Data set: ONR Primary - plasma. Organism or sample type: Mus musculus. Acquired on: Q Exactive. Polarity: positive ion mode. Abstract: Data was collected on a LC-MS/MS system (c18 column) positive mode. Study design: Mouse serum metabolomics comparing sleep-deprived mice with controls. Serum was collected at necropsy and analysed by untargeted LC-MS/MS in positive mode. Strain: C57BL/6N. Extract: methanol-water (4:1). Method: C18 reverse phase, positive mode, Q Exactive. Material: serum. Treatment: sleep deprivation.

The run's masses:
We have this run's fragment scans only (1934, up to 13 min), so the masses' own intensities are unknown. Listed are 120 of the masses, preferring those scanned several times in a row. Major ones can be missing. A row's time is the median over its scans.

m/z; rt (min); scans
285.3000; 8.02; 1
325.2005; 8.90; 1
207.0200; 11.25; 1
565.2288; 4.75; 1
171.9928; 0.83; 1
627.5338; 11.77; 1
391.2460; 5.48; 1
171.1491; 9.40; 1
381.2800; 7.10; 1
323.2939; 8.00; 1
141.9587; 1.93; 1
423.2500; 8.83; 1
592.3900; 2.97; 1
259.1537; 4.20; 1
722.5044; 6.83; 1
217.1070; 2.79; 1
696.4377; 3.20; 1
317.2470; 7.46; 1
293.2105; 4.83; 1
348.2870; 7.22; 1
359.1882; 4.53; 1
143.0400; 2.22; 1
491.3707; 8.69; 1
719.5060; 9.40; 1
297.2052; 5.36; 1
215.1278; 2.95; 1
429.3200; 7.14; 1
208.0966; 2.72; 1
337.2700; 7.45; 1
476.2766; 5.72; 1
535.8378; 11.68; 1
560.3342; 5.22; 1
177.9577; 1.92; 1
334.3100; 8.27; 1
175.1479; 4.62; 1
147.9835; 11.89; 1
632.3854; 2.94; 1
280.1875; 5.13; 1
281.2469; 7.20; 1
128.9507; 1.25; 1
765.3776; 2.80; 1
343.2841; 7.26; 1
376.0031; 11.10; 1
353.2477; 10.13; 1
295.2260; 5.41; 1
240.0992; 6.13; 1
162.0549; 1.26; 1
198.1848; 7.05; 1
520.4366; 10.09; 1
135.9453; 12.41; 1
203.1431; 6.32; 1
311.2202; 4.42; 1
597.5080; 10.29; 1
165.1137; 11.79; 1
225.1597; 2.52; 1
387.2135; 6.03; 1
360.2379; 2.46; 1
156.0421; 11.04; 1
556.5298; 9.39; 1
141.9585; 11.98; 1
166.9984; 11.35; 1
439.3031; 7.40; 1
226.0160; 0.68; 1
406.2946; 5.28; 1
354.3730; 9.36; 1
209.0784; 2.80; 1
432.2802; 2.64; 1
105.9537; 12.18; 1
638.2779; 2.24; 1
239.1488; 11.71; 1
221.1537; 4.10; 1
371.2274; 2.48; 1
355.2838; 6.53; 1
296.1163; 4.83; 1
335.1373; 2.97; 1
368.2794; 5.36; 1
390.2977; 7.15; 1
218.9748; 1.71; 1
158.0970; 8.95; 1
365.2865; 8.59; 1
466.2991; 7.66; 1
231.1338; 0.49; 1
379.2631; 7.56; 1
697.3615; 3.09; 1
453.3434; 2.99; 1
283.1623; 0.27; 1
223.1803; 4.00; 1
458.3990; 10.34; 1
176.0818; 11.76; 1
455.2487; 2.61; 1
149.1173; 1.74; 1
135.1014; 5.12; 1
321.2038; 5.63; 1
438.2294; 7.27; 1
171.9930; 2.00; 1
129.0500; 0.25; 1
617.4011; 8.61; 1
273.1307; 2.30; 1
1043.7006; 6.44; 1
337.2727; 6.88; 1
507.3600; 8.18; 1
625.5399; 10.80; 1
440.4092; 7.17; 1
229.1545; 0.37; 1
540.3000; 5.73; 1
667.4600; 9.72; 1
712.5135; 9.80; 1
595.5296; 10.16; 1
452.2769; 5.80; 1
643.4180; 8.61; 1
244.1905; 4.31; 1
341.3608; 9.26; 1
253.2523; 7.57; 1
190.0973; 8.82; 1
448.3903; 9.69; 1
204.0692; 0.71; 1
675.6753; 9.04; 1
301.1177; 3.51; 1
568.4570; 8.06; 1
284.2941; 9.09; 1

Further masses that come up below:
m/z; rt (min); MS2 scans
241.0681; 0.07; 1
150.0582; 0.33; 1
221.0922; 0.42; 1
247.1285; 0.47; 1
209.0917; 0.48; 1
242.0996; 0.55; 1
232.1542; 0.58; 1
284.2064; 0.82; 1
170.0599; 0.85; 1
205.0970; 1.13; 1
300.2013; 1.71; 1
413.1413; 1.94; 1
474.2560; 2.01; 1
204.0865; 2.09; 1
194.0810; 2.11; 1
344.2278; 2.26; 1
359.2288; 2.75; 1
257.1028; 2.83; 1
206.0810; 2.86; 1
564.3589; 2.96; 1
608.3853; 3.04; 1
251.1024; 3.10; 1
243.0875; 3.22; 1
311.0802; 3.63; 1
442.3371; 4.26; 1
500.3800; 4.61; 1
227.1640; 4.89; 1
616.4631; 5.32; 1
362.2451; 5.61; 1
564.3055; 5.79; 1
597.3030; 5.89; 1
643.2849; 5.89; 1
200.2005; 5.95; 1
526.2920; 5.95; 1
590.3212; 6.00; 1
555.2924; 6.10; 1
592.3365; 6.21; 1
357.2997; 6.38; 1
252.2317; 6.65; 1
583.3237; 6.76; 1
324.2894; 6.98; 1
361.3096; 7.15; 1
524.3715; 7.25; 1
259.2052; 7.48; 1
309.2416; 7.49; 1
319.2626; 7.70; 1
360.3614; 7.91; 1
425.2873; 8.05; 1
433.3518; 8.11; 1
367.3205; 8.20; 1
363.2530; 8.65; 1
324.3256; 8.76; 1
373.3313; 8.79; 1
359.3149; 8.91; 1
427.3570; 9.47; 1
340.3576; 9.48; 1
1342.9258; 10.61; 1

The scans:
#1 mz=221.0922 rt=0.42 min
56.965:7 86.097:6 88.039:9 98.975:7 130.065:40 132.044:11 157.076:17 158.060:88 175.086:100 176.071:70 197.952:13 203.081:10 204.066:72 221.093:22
[M+H]+ of C11H12N2O3; best candidate, uncertain: Oxindolylalanine, NC(CC1C(=O)Nc2ccccc21)C(=O)O.
Assigned peaks: 221.093 precursor | 204.066 C11H10NO3+ (loss of NH3) | 203.081 C11H11N2O2+ (loss of H2O) | 176.071 C10H10NO2+ (loss of CH3NO) | 175.086 C10H11N2O+ (loss of CH2O2) | 158.060 C10H8NO+ (loss of CH5NO2) | 157.076 C10H9N2+ (loss of CH2O2 + H2O) | 132.044 C8H6NO+ (loss of C3H7NO2) | 130.065 C9H8N+ (loss of C2H5NO3) | 88.039 C3H6NO2+
Chance of each structure for C11H12N2O3 [M+H]+: Oxindolylalanine, NC(CC1C(=O)Nc2ccccc21)C(=O)O, p=0.58 | 2-amino-3-(5-hydroxy-1H-indol-4-yl)propanoic acid, NC(Cc1c(O)ccc2[nH]ccc12)C(=O)O, p=0.04 | 3-(4-oxo-2,3-dihydro-1H-quinazolin-2-yl)propanoic acid, O=C(O)CCC1NC(=O)c2ccccc2N1, p=0.03 | something else, p=0.35

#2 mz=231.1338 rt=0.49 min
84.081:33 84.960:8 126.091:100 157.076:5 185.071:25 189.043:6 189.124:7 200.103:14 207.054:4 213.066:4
Likely N,N'-Diacetyl-lysine, CC(=O)NCCCCC(NC(C)=O)C(=O)O (C10H18N2O4, [M+H]+). Likely class: Carboxylic acids and derivatives.
Assigned peaks: 189.124 C8H17N2O3+ (loss of C2H2O) | 126.091 C7H12NO+ | 84.081 C5H10N+
Chance of each structure for C10H18N2O4 [M+H]+: N,N'-Diacetyl-lysine, CC(=O)NCCCCC(NC(C)=O)C(=O)O, p=0.76 | something else, p=0.24

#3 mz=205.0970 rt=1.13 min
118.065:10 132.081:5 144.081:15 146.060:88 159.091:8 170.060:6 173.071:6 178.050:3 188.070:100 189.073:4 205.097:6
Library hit: Tryptophan; C11H12N2O2; [M+H]+; NC(Cc1c[nH]c2ccccc12)C(=O)O. The spectrum does not separate it from O=C(O)CNCc1c[nH]c2ccccc12.
Assigned peaks: 205.097 precursor | 188.070 C11H10NO2+ (loss of NH3) | 170.060 C11H8NO+ (loss of H2O + NH3) | 159.091 C10H11N2+ (loss of CH2O2) | 146.060 C9H8NO+ (loss of C2H5NO) | 144.081 C10H10N+ (loss of CH3NO2) | 132.081 C9H10N+ (loss of C2H3NO2) | 118.065 C8H8N+ (loss of C3H5NO2)

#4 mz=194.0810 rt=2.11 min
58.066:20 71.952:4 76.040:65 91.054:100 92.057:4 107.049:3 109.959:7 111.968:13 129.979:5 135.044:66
Phenylacetylglycine, O=C(O)CNC(=O)Cc1ccccc1; C10H11NO3, [M+H]+. No standard was run. Likely class: Carboxylic acids and derivatives.
Assigned peaks: 135.044 C8H7O2+ (loss of C2H5NO) | 91.054 C7H7+ benzyl/tropylium | 76.040 C2H6NO2+ | 58.066 C3H8N+
Chance of each structure for C10H11NO3 [M+H]+: Phenylacetylglycine, O=C(O)CNC(=O)Cc1ccccc1, p=0.91 | something else, p=0.09

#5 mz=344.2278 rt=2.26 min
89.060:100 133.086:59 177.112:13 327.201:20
heptaethylene glycol, OCCOCCOCCOCCOCCOCCOCCO; C14H30O8, [M+NH4]+. No standard was run. Likely class: Organooxygen compounds.
Assigned peaks: 327.201 C14H31O8+ (loss of NH3) | 177.112 C8H17O4+ (piece *CCOCCOCCOCCO) | 133.086 C6H13O3+ (piece *CCOCCOCCO) | 89.060 C4H9O2+ (piece *CCOCCO)
Chance of each structure for C14H30O8 [M+NH4]+: heptaethylene glycol, OCCOCCOCCOCCOCCOCCOCCO, p=0.96 | something else, p=0.04

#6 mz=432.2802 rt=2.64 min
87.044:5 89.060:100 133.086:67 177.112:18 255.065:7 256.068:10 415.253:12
Likely Nonaethylene glycol, OCCOCCOCCOCCOCCOCCOCCOCCOCCO (C18H38O10, [M+NH4]+). Likely class: Organooxygen compounds.
Assigned peaks: 415.253 C18H39O10+ (loss of NH3) | 177.112 C8H17O4+ (piece *CCOCCOCCOCCO) | 133.086 C6H13O3+ (piece *CCOCCOCCO) | 89.060 C4H9O2+ (piece *CCOCCO) | 87.044 C4H7O2+
Chance of each structure for C18H38O10 [M+NH4]+: Nonaethylene glycol, OCCOCCOCCOCCOCCOCCOCCOCCOCCO, p=0.88 | something else, p=0.12

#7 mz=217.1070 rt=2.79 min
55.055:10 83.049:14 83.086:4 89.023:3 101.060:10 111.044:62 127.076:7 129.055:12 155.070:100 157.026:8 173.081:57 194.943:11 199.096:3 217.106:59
[M+H]+ of C10H16O5; best candidate, uncertain: Lactone G (AA-DEG), O=C1CCCCC(=O)OCCOCCO1.
Assigned peaks: 217.106 precursor | 173.081 C8H13O4+ (loss of C2H4O) | 155.070 C8H11O3+ (loss of C2H6O2) | 129.055 C6H9O3+ (loss of C4H8O2) | 127.076 C7H11O2+ (loss of C3H6O3) | 111.044 C6H7O2+ | 101.060 C5H9O2+ | 83.086 C6H11+ | 83.049 C5H7O+ | 55.055 C4H7+
Chance of each structure for C10H16O5 [M+H]+: Lactone G (AA-DEG), O=C1CCCCC(=O)OCCOCCO1, p=0.61 | something else, p=0.39

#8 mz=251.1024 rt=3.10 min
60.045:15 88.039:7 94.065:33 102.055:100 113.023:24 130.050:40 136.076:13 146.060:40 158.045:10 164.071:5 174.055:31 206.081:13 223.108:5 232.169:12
[M+H]+ of C12H14N2O4; a weak lead is methyl 4-(2-aminophenyl)-2-formamido-4-oxobutanoate, COC(=O)C(CC(=O)c1ccccc1N)NC=O or something close to it. Likely class: Carboxylic acids and derivatives.
Assigned peaks: 223.108 C11H15N2O3+ (loss of CO) | 206.081 C11H12NO3+ (loss of CH3NO) | 174.055 C10H8NO2+ (loss of C2H7NO2) | 164.071 C9H10NO2+ (loss of C3H5NO2) | 158.045 C6H8NO4+ (loss of C6H7N) | 146.060 C9H8NO+ | 136.076 C8H10NO+ | 130.050 C5H8NO3+ | 113.023 C5H5O3+ | 102.055 C4H8NO2+ | 94.065 C6H8N+ | 88.039 C3H6NO2+ | 60.045 C2H6NO+
Chance of each structure for C12H14N2O4 [M+H]+: methyl 4-(2-aminophenyl)-2-formamido-4-oxobutanoate, COC(=O)C(CC(=O)c1ccccc1N)NC=O, p=0.34 | something else, p=0.66

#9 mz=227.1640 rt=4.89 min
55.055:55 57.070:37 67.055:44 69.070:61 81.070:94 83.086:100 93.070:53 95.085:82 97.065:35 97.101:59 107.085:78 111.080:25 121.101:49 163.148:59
[M+H-H2O]+ of C13H24O4; a weak lead is Brassylic acid, O=C(O)CCCCCCCCCCCC(=O)O or something close to it.
Assigned peaks: 163.148 C12H19+ (loss of CH2O2 + H2O) | 121.101 C9H13+ | 111.080 C7H11O+ | 107.085 C8H11+ | 97.101 C7H13+ | 97.065 C6H9O+ | 95.085 C7H11+ | 93.070 C7H9+ | 83.086 C6H11+ | 81.070 C6H9+ | 69.070 C5H9+ | 67.055 C5H7+ | 57.070 C4H9+ | 55.055 C4H7+

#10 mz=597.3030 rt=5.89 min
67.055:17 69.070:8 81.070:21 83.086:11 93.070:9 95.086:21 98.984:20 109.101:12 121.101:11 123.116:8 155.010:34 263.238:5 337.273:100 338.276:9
A weak lead: LPI 18:2, C27H49O12P, [M+H]+.
Assigned peaks: 337.273 C21H37O3+ | 263.238 C18H31O+ | 155.010 C3H8O5P+ | 123.116 C9H15+ | 121.101 C9H13+ | 109.101 C8H13+ | 98.984 H4O4P+ | 95.086 C7H11+ | 93.070 C7H9+ | 83.086 C6H11+ | 81.070 C6H9+ | 69.070 C5H9+ | 67.055 C5H7+

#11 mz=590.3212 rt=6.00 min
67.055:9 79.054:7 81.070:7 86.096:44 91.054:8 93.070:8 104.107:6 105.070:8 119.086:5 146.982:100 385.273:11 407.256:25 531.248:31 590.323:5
A weak lead: LPC 22:6, C30H50NO7P, [M+Na]+.
Assigned peaks: 590.323 precursor | 531.248 C27H41NaO7P+ (loss of C3H9N) | 146.982 C2H5NaO4P+ | 119.086 C9H11+ | 105.070 C8H9+ | 104.107 C5H14NO+ | 93.070 C7H9+ | 91.054 C7H7+ | 86.096 C5H12N+ | 81.070 C6H9+ | 79.054 C6H7+ | 67.055 C5H7+

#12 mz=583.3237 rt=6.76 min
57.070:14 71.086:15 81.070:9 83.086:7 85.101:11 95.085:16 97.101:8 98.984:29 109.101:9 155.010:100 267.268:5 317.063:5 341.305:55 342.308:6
Likely the lipid LPI 18:0 (C27H53O12P, [M+H-H2O]+).
Assigned peaks: 341.305 C21H41O3+ | 317.063 C9H18O10P+ | 267.268 C18H35O+ | 155.010 C3H8O5P+ | 109.101 C8H13+ | 98.984 H4O4P+ | 97.101 C7H13+ | 95.085 C7H11+ | 85.101 C6H13+ | 83.086 C6H11+ | 81.070 C6H9+ | 71.086 C5H11+ | 57.070 C4H9+

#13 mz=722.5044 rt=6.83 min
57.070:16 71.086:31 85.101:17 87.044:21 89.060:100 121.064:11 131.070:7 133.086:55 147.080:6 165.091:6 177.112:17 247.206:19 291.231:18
[M+NH4]+ of C37H68O12; a weak lead is CCCCCCCCCc1ccc(OCCOCCOCCOCCOCCOCCOCCOCCOCCOCCOCCO)cc1 or something close to it. Likely class: Phenol ethers.
Assigned peaks: 291.231 C19H31O2+ | 247.206 C17H27O+ | 177.112 C8H17O4+ | 165.091 C10H13O2+ | 147.080 C10H11O+ | 133.086 C6H13O3+ | 131.070 C6H11O3+ | 121.064 C8H9O+ | 89.060 C4H9O2+ | 87.044 C4H7O2+ | 85.101 C6H13+ | 71.086 C5H11+ | 57.070 C4H9+
Chance of each structure for C37H68O12 [M+NH4]+: CCCCCCCCCc1ccc(OCCOCCOCCOCCOCCOCCOCCOCCOCCOCCOCCO)cc1, p=0.37 | CCCCCCC(C)(C)c1ccc(OCCOCCOCCOCCOCCOCCOCCOCCOCCOCCOCCO)cc1, p=0.11 | CCC(C)CCC(CC)c1ccc(OCCOCCOCCOCCOCCOCCOCCOCCOCCOCCOCCO)cc1, p=0.06 | something else, p=0.46

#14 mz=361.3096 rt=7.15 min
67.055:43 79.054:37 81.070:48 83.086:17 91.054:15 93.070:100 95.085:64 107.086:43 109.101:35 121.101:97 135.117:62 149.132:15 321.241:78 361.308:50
Likely the lipid FA 24:4 (C24H40O2, [M+H]+).
Assigned peaks: 361.308 precursor | 149.132 C11H17+ | 135.117 C10H15+ | 121.101 C9H13+ | 109.101 C8H13+ | 107.086 C8H11+ | 95.085 C7H11+ | 93.070 C7H9+ | 91.054 C7H7+ | 83.086 C6H11+ | 81.070 C6H9+ | 79.054 C6H7+ | 67.055 C5H7+

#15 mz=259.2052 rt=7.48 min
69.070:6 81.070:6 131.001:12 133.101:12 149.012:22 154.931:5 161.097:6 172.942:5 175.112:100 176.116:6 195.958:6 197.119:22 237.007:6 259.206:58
Likely Tonalide, CC(=O)c1cc2c(cc1C)C(C)(C)C(C)CC2(C)C (C18H26O, [M+H]+).
Assigned peaks: 259.206 precursor | 175.112 C12H15O+ (loss of C6H12) | 161.097 C11H13O+ (loss of C7H14) | 133.101 C10H13+ | 81.070 C6H9+ | 69.070 C5H9+
Chance of each structure for C18H26O [M+H]+: Tonalide, CC(=O)c1cc2c(cc1C)C(C)(C)C(C)CC2(C)C, p=0.73 | traseolide, CC(=O)c1cc2c(cc1C)C(C)(C)C(C)C2C(C)C, p=0.07 | something else, p=0.20

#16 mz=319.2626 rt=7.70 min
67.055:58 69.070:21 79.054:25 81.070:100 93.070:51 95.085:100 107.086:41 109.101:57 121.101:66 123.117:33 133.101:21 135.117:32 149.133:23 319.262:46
A weak lead: FA 20:3;O methyl ester, C21H36O3, [M+H-H2O]+.
Assigned peaks: 319.262 precursor | 149.133 C11H17+ | 135.117 C10H15+ | 133.101 C10H13+ | 123.117 C9H15+ | 121.101 C9H13+ | 109.101 C8H13+ | 107.086 C8H11+ | 95.085 C7H11+ | 93.070 C7H9+ | 81.070 C6H9+ | 79.054 C6H7+ | 69.070 C5H9+ | 67.055 C5H7+

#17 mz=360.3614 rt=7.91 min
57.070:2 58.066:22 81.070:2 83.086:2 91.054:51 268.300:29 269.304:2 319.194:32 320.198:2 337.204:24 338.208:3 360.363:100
Cetalkonium, CCCCCCCCCCCCCCCC[N+](C)(C)Cc1ccccc1 or a close isomer (C25H46N, [M]+). Likely class: Benzene and substituted derivatives.
Assigned peaks: 360.363 precursor | 268.300 C18H38N+ (loss of C7H8) | 91.054 C7H7+ | 58.066 C3H8N+ | 57.070 C4H9+

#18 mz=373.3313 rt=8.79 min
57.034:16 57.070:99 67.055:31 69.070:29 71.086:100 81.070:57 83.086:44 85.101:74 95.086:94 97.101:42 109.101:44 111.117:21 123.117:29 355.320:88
Likely the lipid MG 19:0 (C22H44O4, [M+H]+).
Assigned peaks: 355.320 C22H43O3+ (loss of H2O) | 123.117 C9H15+ | 111.117 C8H15+ | 109.101 C8H13+ | 97.101 C7H13+ | 95.086 C7H11+ | 85.101 C6H13+ | 83.086 C6H11+ | 81.070 C6H9+ | 71.086 C5H11+ | 69.070 C5H9+ | 67.055 C5H7+ | 57.070 C4H9+ | 57.034 C3H5O+

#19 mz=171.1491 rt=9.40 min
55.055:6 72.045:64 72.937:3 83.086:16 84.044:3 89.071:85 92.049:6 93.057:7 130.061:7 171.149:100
[M+H]+ of C9H18N2O; best candidate, uncertain: 3-Cyclohexyl-1,1-dimethylurea, CN(C)C(=O)NC1CCCCC1.
Assigned peaks: 171.149 precursor | 92.049 C6H6N+ | 89.071 C3H9N2O+ (loss of C6H10) | 83.086 C6H11+ (loss of C3H8N2O) | 72.045 C3H6NO+ (loss of C6H13N) | 55.055 C4H7+
Chance of each structure for C9H18N2O [M+H]+: 3-Cyclohexyl-1,1-dimethylurea, CN(C)C(=O)NC1CCCCC1, p=0.58 | something else, p=0.42

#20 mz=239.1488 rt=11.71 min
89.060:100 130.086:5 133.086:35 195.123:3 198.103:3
Likely pentaethylene glycol, OCCOCCOCCOCCOCCO (C10H22O6, [M+H]+). Likely class: Organooxygen compounds.
Assigned peaks: 133.086 C6H13O3+ (piece *CCOCCOCCO) | 89.060 C4H9O2+ (piece *CCOCCO)
Chance of each structure for C10H22O6 [M+H]+: pentaethylene glycol, OCCOCCOCCOCCOCCO, p=0.89 | something else, p=0.11

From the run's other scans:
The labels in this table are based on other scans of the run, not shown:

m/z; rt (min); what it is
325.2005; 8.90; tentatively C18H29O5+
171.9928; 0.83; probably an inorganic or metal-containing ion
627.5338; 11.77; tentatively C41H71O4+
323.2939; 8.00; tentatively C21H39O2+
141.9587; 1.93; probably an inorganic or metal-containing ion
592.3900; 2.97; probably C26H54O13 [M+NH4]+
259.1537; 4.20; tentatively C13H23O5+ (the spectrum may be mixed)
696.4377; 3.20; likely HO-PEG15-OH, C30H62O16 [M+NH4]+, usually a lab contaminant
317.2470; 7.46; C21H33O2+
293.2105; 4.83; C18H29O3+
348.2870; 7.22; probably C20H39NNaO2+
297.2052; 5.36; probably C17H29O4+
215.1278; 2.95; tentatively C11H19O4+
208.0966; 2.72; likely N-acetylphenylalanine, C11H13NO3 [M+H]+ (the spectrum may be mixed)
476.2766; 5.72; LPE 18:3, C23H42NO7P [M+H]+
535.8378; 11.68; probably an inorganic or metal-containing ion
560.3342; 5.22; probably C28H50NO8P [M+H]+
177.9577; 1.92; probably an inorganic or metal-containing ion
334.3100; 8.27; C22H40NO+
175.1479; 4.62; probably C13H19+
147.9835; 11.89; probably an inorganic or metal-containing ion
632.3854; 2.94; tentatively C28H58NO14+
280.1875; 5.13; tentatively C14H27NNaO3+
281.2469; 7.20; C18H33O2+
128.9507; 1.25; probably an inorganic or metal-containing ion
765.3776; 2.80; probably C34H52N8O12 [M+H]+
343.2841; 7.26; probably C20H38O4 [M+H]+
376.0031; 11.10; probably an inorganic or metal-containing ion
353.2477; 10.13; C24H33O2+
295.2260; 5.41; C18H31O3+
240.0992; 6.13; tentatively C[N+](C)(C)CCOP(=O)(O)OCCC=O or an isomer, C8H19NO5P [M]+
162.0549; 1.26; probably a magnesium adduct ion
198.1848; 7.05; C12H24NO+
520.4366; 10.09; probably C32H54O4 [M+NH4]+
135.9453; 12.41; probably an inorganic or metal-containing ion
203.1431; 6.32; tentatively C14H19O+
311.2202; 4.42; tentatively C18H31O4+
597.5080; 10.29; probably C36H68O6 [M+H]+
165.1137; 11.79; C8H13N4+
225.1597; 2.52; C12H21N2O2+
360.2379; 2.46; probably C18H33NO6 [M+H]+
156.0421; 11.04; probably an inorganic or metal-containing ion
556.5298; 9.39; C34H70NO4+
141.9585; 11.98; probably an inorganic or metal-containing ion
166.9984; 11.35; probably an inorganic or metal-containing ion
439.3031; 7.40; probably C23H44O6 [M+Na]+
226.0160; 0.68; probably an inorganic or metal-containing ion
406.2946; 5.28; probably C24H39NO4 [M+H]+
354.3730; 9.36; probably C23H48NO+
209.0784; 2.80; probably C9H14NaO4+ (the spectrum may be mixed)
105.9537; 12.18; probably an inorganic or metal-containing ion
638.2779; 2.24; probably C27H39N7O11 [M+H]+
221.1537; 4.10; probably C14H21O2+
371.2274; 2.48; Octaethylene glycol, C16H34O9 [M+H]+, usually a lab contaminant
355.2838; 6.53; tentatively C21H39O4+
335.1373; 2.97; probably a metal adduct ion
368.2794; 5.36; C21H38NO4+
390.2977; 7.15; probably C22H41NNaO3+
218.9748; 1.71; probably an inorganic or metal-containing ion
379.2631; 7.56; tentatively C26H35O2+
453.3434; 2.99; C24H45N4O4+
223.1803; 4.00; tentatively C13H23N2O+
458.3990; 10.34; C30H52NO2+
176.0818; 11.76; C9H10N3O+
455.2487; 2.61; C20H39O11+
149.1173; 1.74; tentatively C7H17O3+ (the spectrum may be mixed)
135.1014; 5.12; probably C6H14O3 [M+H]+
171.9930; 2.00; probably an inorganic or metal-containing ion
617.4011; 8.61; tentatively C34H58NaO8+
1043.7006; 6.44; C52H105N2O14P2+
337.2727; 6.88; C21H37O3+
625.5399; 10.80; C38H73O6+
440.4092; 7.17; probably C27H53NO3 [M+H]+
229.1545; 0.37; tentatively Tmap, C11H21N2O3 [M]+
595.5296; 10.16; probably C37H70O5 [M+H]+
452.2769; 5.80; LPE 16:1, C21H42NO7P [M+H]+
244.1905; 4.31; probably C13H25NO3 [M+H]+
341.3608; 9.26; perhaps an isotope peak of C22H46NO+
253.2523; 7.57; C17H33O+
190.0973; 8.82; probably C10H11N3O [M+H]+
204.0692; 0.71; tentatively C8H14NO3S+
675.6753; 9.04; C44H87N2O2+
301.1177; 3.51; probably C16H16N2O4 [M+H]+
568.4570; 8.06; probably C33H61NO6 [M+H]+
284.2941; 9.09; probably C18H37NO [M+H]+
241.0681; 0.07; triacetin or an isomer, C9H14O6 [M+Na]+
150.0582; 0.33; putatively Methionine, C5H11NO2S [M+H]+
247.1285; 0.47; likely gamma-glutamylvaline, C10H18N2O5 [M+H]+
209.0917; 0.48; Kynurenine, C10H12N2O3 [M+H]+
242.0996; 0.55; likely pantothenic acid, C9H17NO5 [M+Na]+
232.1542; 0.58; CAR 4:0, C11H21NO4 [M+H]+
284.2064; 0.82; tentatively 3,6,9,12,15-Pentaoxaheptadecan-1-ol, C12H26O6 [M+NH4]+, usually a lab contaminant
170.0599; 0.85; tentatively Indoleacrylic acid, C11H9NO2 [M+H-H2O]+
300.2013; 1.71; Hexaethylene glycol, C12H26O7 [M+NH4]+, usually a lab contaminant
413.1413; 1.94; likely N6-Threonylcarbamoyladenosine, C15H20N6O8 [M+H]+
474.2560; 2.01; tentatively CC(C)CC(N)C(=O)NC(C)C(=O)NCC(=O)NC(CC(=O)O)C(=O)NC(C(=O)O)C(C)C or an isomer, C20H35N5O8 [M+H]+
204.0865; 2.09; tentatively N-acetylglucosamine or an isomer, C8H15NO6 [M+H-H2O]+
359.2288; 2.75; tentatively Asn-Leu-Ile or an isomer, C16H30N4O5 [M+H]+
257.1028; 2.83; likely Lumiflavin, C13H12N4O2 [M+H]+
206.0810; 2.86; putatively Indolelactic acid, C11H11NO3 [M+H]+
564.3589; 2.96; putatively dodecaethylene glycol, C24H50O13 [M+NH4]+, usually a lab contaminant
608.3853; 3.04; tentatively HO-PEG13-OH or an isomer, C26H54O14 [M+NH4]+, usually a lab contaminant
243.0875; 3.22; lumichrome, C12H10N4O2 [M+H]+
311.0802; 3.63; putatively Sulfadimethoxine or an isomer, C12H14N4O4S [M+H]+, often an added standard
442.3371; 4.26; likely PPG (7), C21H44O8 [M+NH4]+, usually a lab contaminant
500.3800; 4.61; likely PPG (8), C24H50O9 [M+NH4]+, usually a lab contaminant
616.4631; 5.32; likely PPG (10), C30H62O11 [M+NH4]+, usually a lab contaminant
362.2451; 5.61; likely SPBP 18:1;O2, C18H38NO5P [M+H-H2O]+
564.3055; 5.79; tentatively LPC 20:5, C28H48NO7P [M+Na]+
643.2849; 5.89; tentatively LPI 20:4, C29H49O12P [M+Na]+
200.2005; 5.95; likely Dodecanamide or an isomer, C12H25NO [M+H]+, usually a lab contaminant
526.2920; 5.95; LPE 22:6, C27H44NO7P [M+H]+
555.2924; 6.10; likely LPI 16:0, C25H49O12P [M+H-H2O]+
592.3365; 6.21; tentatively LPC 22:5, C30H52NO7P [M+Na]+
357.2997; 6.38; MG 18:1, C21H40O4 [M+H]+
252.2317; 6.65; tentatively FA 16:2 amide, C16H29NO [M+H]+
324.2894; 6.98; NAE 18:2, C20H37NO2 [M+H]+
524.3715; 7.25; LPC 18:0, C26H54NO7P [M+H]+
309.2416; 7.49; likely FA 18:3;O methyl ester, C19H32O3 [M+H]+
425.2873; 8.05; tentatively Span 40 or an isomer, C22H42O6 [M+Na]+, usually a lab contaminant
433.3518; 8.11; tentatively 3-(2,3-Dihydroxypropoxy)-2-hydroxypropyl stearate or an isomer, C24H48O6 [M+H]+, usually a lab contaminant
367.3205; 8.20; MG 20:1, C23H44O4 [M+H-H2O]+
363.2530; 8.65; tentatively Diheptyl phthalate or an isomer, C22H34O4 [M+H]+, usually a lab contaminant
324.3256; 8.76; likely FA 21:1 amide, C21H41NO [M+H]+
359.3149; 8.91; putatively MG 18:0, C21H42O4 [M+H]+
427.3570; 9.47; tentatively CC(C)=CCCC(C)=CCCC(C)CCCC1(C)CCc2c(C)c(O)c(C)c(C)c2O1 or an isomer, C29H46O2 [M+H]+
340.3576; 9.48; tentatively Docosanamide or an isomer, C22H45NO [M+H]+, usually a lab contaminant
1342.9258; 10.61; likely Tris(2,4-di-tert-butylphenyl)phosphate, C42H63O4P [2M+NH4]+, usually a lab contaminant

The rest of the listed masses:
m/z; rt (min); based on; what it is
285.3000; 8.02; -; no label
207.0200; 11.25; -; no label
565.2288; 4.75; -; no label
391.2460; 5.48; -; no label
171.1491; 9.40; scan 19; tentatively 3-Cyclohexyl-1,1-dimethylurea, C9H18N2O [M+H]+
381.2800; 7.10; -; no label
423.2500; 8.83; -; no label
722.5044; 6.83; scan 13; tentatively CCCCCCCCCc1ccc(OCCOCCOCCOCCOCCOCCOCCOCCOCCOCCOCCO)cc1 or an isomer, C37H68O12 [M+NH4]+, usually a lab contaminant
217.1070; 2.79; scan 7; tentatively Lactone G (AA-DEG), C10H16O5 [M+H]+, usually a lab contaminant
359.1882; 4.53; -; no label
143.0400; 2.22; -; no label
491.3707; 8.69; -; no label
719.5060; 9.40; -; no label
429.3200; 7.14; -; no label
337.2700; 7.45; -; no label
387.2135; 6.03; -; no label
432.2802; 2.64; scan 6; likely Nonaethylene glycol, C18H38O10 [M+NH4]+, usually a lab contaminant
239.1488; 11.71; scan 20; likely pentaethylene glycol, C10H22O6 [M+H]+, usually a lab contaminant
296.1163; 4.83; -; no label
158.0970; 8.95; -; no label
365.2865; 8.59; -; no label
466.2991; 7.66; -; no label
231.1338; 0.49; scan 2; likely N,N'-Diacetyl-lysine, C10H18N2O4 [M+H]+
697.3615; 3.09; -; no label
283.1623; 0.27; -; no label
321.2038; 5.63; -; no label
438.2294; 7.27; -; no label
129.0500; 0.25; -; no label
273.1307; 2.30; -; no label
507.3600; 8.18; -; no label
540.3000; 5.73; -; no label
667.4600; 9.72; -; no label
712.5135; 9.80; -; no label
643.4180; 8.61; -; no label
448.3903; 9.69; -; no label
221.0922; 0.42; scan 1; tentatively Oxindolylalanine, C11H12N2O3 [M+H]+
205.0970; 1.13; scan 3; putatively Tryptophan or an isomer, C11H12N2O2 [M+H]+
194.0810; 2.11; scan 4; Phenylacetylglycine, C10H11NO3 [M+H]+
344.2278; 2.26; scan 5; heptaethylene glycol, C14H30O8 [M+NH4]+, usually a lab contaminant
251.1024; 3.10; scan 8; tentatively methyl 4-(2-aminophenyl)-2-formamido-4-oxobutanoate or an isomer, C12H14N2O4 [M+H]+
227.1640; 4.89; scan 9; tentatively Brassylic acid or an isomer, C13H24O4 [M+H-H2O]+, usually a lab contaminant
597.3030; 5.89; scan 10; tentatively LPI 18:2, C27H49O12P [M+H]+
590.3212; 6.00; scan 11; tentatively LPC 22:6, C30H50NO7P [M+Na]+
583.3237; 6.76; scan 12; likely LPI 18:0, C27H53O12P [M+H-H2O]+
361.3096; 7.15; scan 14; likely FA 24:4, C24H40O2 [M+H]+
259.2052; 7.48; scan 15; likely Tonalide, C18H26O [M+H]+
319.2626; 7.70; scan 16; tentatively FA 20:3;O methyl ester, C21H36O3 [M+H-H2O]+
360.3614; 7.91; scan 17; Cetalkonium or an isomer, C25H46N [M]+, usually a lab contaminant
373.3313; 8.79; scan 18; likely MG 19:0, C22H44O4 [M+H]+

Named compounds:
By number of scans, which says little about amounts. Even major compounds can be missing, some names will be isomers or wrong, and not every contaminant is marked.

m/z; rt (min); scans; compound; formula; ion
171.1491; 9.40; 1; tentatively 3-Cyclohexyl-1,1-dimethylurea; C9H18N2O; [M+H]+
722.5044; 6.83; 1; tentatively CCCCCCCCCc1ccc(OCCOCCOCCOCCOCCOCCOCCOCCOCCOCCOCCO)cc1 or an isomer, usually a lab contaminant; C37H68O12; [M+NH4]+
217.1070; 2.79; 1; tentatively Lactone G (AA-DEG), usually a lab contaminant; C10H16O5; [M+H]+
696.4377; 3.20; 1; likely HO-PEG15-OH, usually a lab contaminant; C30H62O16; [M+NH4]+
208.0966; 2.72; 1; likely N-acetylphenylalanine (the spectrum may be mixed); C11H13NO3; [M+H]+
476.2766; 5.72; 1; LPE 18:3; C23H42NO7P; [M+H]+
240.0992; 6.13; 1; tentatively C[N+](C)(C)CCOP(=O)(O)OCCC=O or an isomer; C8H19NO5P; [M]+
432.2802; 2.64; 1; likely Nonaethylene glycol, usually a lab contaminant; C18H38O10; [M+NH4]+
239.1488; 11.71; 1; likely pentaethylene glycol, usually a lab contaminant; C10H22O6; [M+H]+
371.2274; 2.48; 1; Octaethylene glycol, usually a lab contaminant; C16H34O9; [M+H]+
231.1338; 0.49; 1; likely N,N'-Diacetyl-lysine; C10H18N2O4; [M+H]+
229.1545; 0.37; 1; tentatively Tmap; C11H21N2O3; [M]+
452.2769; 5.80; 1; LPE 16:1; C21H42NO7P; [M+H]+
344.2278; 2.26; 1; heptaethylene glycol, usually a lab contaminant; C14H30O8; [M+NH4]+
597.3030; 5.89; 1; tentatively LPI 18:2; C27H49O12P; [M+H]+
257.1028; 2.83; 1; likely Lumiflavin; C13H12N4O2; [M+H]+
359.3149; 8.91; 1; putatively MG 18:0; C21H42O4; [M+H]+
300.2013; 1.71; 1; Hexaethylene glycol, usually a lab contaminant; C12H26O7; [M+NH4]+
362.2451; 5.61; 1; likely SPBP 18:1;O2; C18H38NO5P; [M+H-H2O]+
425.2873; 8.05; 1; tentatively Span 40 or an isomer, usually a lab contaminant; C22H42O6; [M+Na]+
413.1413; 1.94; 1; likely N6-Threonylcarbamoyladenosine; C15H20N6O8; [M+H]+
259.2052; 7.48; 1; likely Tonalide; C18H26O; [M+H]+
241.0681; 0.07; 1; triacetin or an isomer; C9H14O6; [M+Na]+
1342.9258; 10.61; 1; likely Tris(2,4-di-tert-butylphenyl)phosphate, usually a lab contaminant; C42H63O4P; [2M+NH4]+
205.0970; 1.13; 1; putatively Tryptophan or an isomer; C11H12N2O2; [M+H]+
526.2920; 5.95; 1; LPE 22:6; C27H44NO7P; [M+H]+
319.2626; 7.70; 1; tentatively FA 20:3;O methyl ester; C21H36O3; [M+H-H2O]+
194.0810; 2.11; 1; Phenylacetylglycine; C10H11NO3; [M+H]+
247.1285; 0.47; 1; likely gamma-glutamylvaline; C10H18N2O5; [M+H]+
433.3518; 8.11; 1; tentatively 3-(2,3-Dihydroxypropoxy)-2-hydroxypropyl stearate or an isomer, usually a lab contaminant; C24H48O6; [M+H]+
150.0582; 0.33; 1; putatively Methionine; C5H11NO2S; [M+H]+
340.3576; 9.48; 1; tentatively Docosanamide or an isomer, usually a lab contaminant; C22H45NO; [M+H]+
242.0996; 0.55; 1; likely pantothenic acid; C9H17NO5; [M+Na]+
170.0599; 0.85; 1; tentatively Indoleacrylic acid; C11H9NO2; [M+H-H2O]+
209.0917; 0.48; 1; Kynurenine; C10H12N2O3; [M+H]+
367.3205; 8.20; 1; MG 20:1; C23H44O4; [M+H-H2O]+
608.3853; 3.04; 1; tentatively HO-PEG13-OH or an isomer, usually a lab contaminant; C26H54O14; [M+NH4]+
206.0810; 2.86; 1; putatively Indolelactic acid; C11H11NO3; [M+H]+
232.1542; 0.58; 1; CAR 4:0; C11H21NO4; [M+H]+
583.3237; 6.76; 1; likely LPI 18:0; C27H53O12P; [M+H-H2O]+
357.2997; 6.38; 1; MG 18:1; C21H40O4; [M+H]+
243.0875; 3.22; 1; lumichrome; C12H10N4O2; [M+H]+
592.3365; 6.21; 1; tentatively LPC 22:5; C30H52NO7P; [M+Na]+
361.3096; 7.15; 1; likely FA 24:4; C24H40O2; [M+H]+
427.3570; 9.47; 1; tentatively CC(C)=CCCC(C)=CCCC(C)CCCC1(C)CCc2c(C)c(O)c(C)c(C)c2O1 or an isomer; C29H46O2; [M+H]+
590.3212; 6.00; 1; tentatively LPC 22:6; C30H50NO7P; [M+Na]+
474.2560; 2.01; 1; tentatively CC(C)CC(N)C(=O)NC(C)C(=O)NCC(=O)NC(CC(=O)O)C(=O)NC(C(=O)O)C(C)C or an isomer; C20H35N5O8; [M+H]+
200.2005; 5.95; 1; likely Dodecanamide or an isomer, usually a lab contaminant; C12H25NO; [M+H]+
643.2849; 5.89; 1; tentatively LPI 20:4; C29H49O12P; [M+Na]+
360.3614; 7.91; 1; Cetalkonium or an isomer, usually a lab contaminant; C25H46N; [M]+
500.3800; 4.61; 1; likely PPG (8), usually a lab contaminant; C24H50O9; [M+NH4]+
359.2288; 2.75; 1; tentatively Asn-Leu-Ile or an isomer; C16H30N4O5; [M+H]+
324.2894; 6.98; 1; NAE 18:2; C20H37NO2; [M+H]+
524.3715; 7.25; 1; LPC 18:0; C26H54NO7P; [M+H]+
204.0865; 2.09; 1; tentatively N-acetylglucosamine or an isomer; C8H15NO6; [M+H-H2O]+
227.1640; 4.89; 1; tentatively Brassylic acid or an isomer, usually a lab contaminant; C13H24O4; [M+H-H2O]+
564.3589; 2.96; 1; putatively dodecaethylene glycol, usually a lab contaminant; C24H50O13; [M+NH4]+
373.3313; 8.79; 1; likely MG 19:0; C22H44O4; [M+H]+
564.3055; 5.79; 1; tentatively LPC 20:5; C28H48NO7P; [M+Na]+
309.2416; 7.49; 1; likely FA 18:3;O methyl ester; C19H32O3; [M+H]+
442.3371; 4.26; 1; likely PPG (7), usually a lab contaminant; C21H44O8; [M+NH4]+
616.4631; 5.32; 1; likely PPG (10), usually a lab contaminant; C30H62O11; [M+NH4]+
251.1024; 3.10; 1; tentatively methyl 4-(2-aminophenyl)-2-formamido-4-oxobutanoate or an isomer; C12H14N2O4; [M+H]+
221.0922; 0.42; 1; tentatively Oxindolylalanine; C11H12N2O3; [M+H]+
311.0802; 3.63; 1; putatively Sulfadimethoxine or an isomer, often an added standard; C12H14N4O4S; [M+H]+
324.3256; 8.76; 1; likely FA 21:1 amide; C21H41NO; [M+H]+
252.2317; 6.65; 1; tentatively FA 16:2 amide; C16H29NO; [M+H]+
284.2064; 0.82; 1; tentatively 3,6,9,12,15-Pentaoxaheptadecan-1-ol, usually a lab contaminant; C12H26O6; [M+NH4]+
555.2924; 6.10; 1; likely LPI 16:0; C25H49O12P; [M+H-H2O]+
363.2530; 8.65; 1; tentatively Diheptyl phthalate or an isomer, usually a lab contaminant; C22H34O4; [M+H]+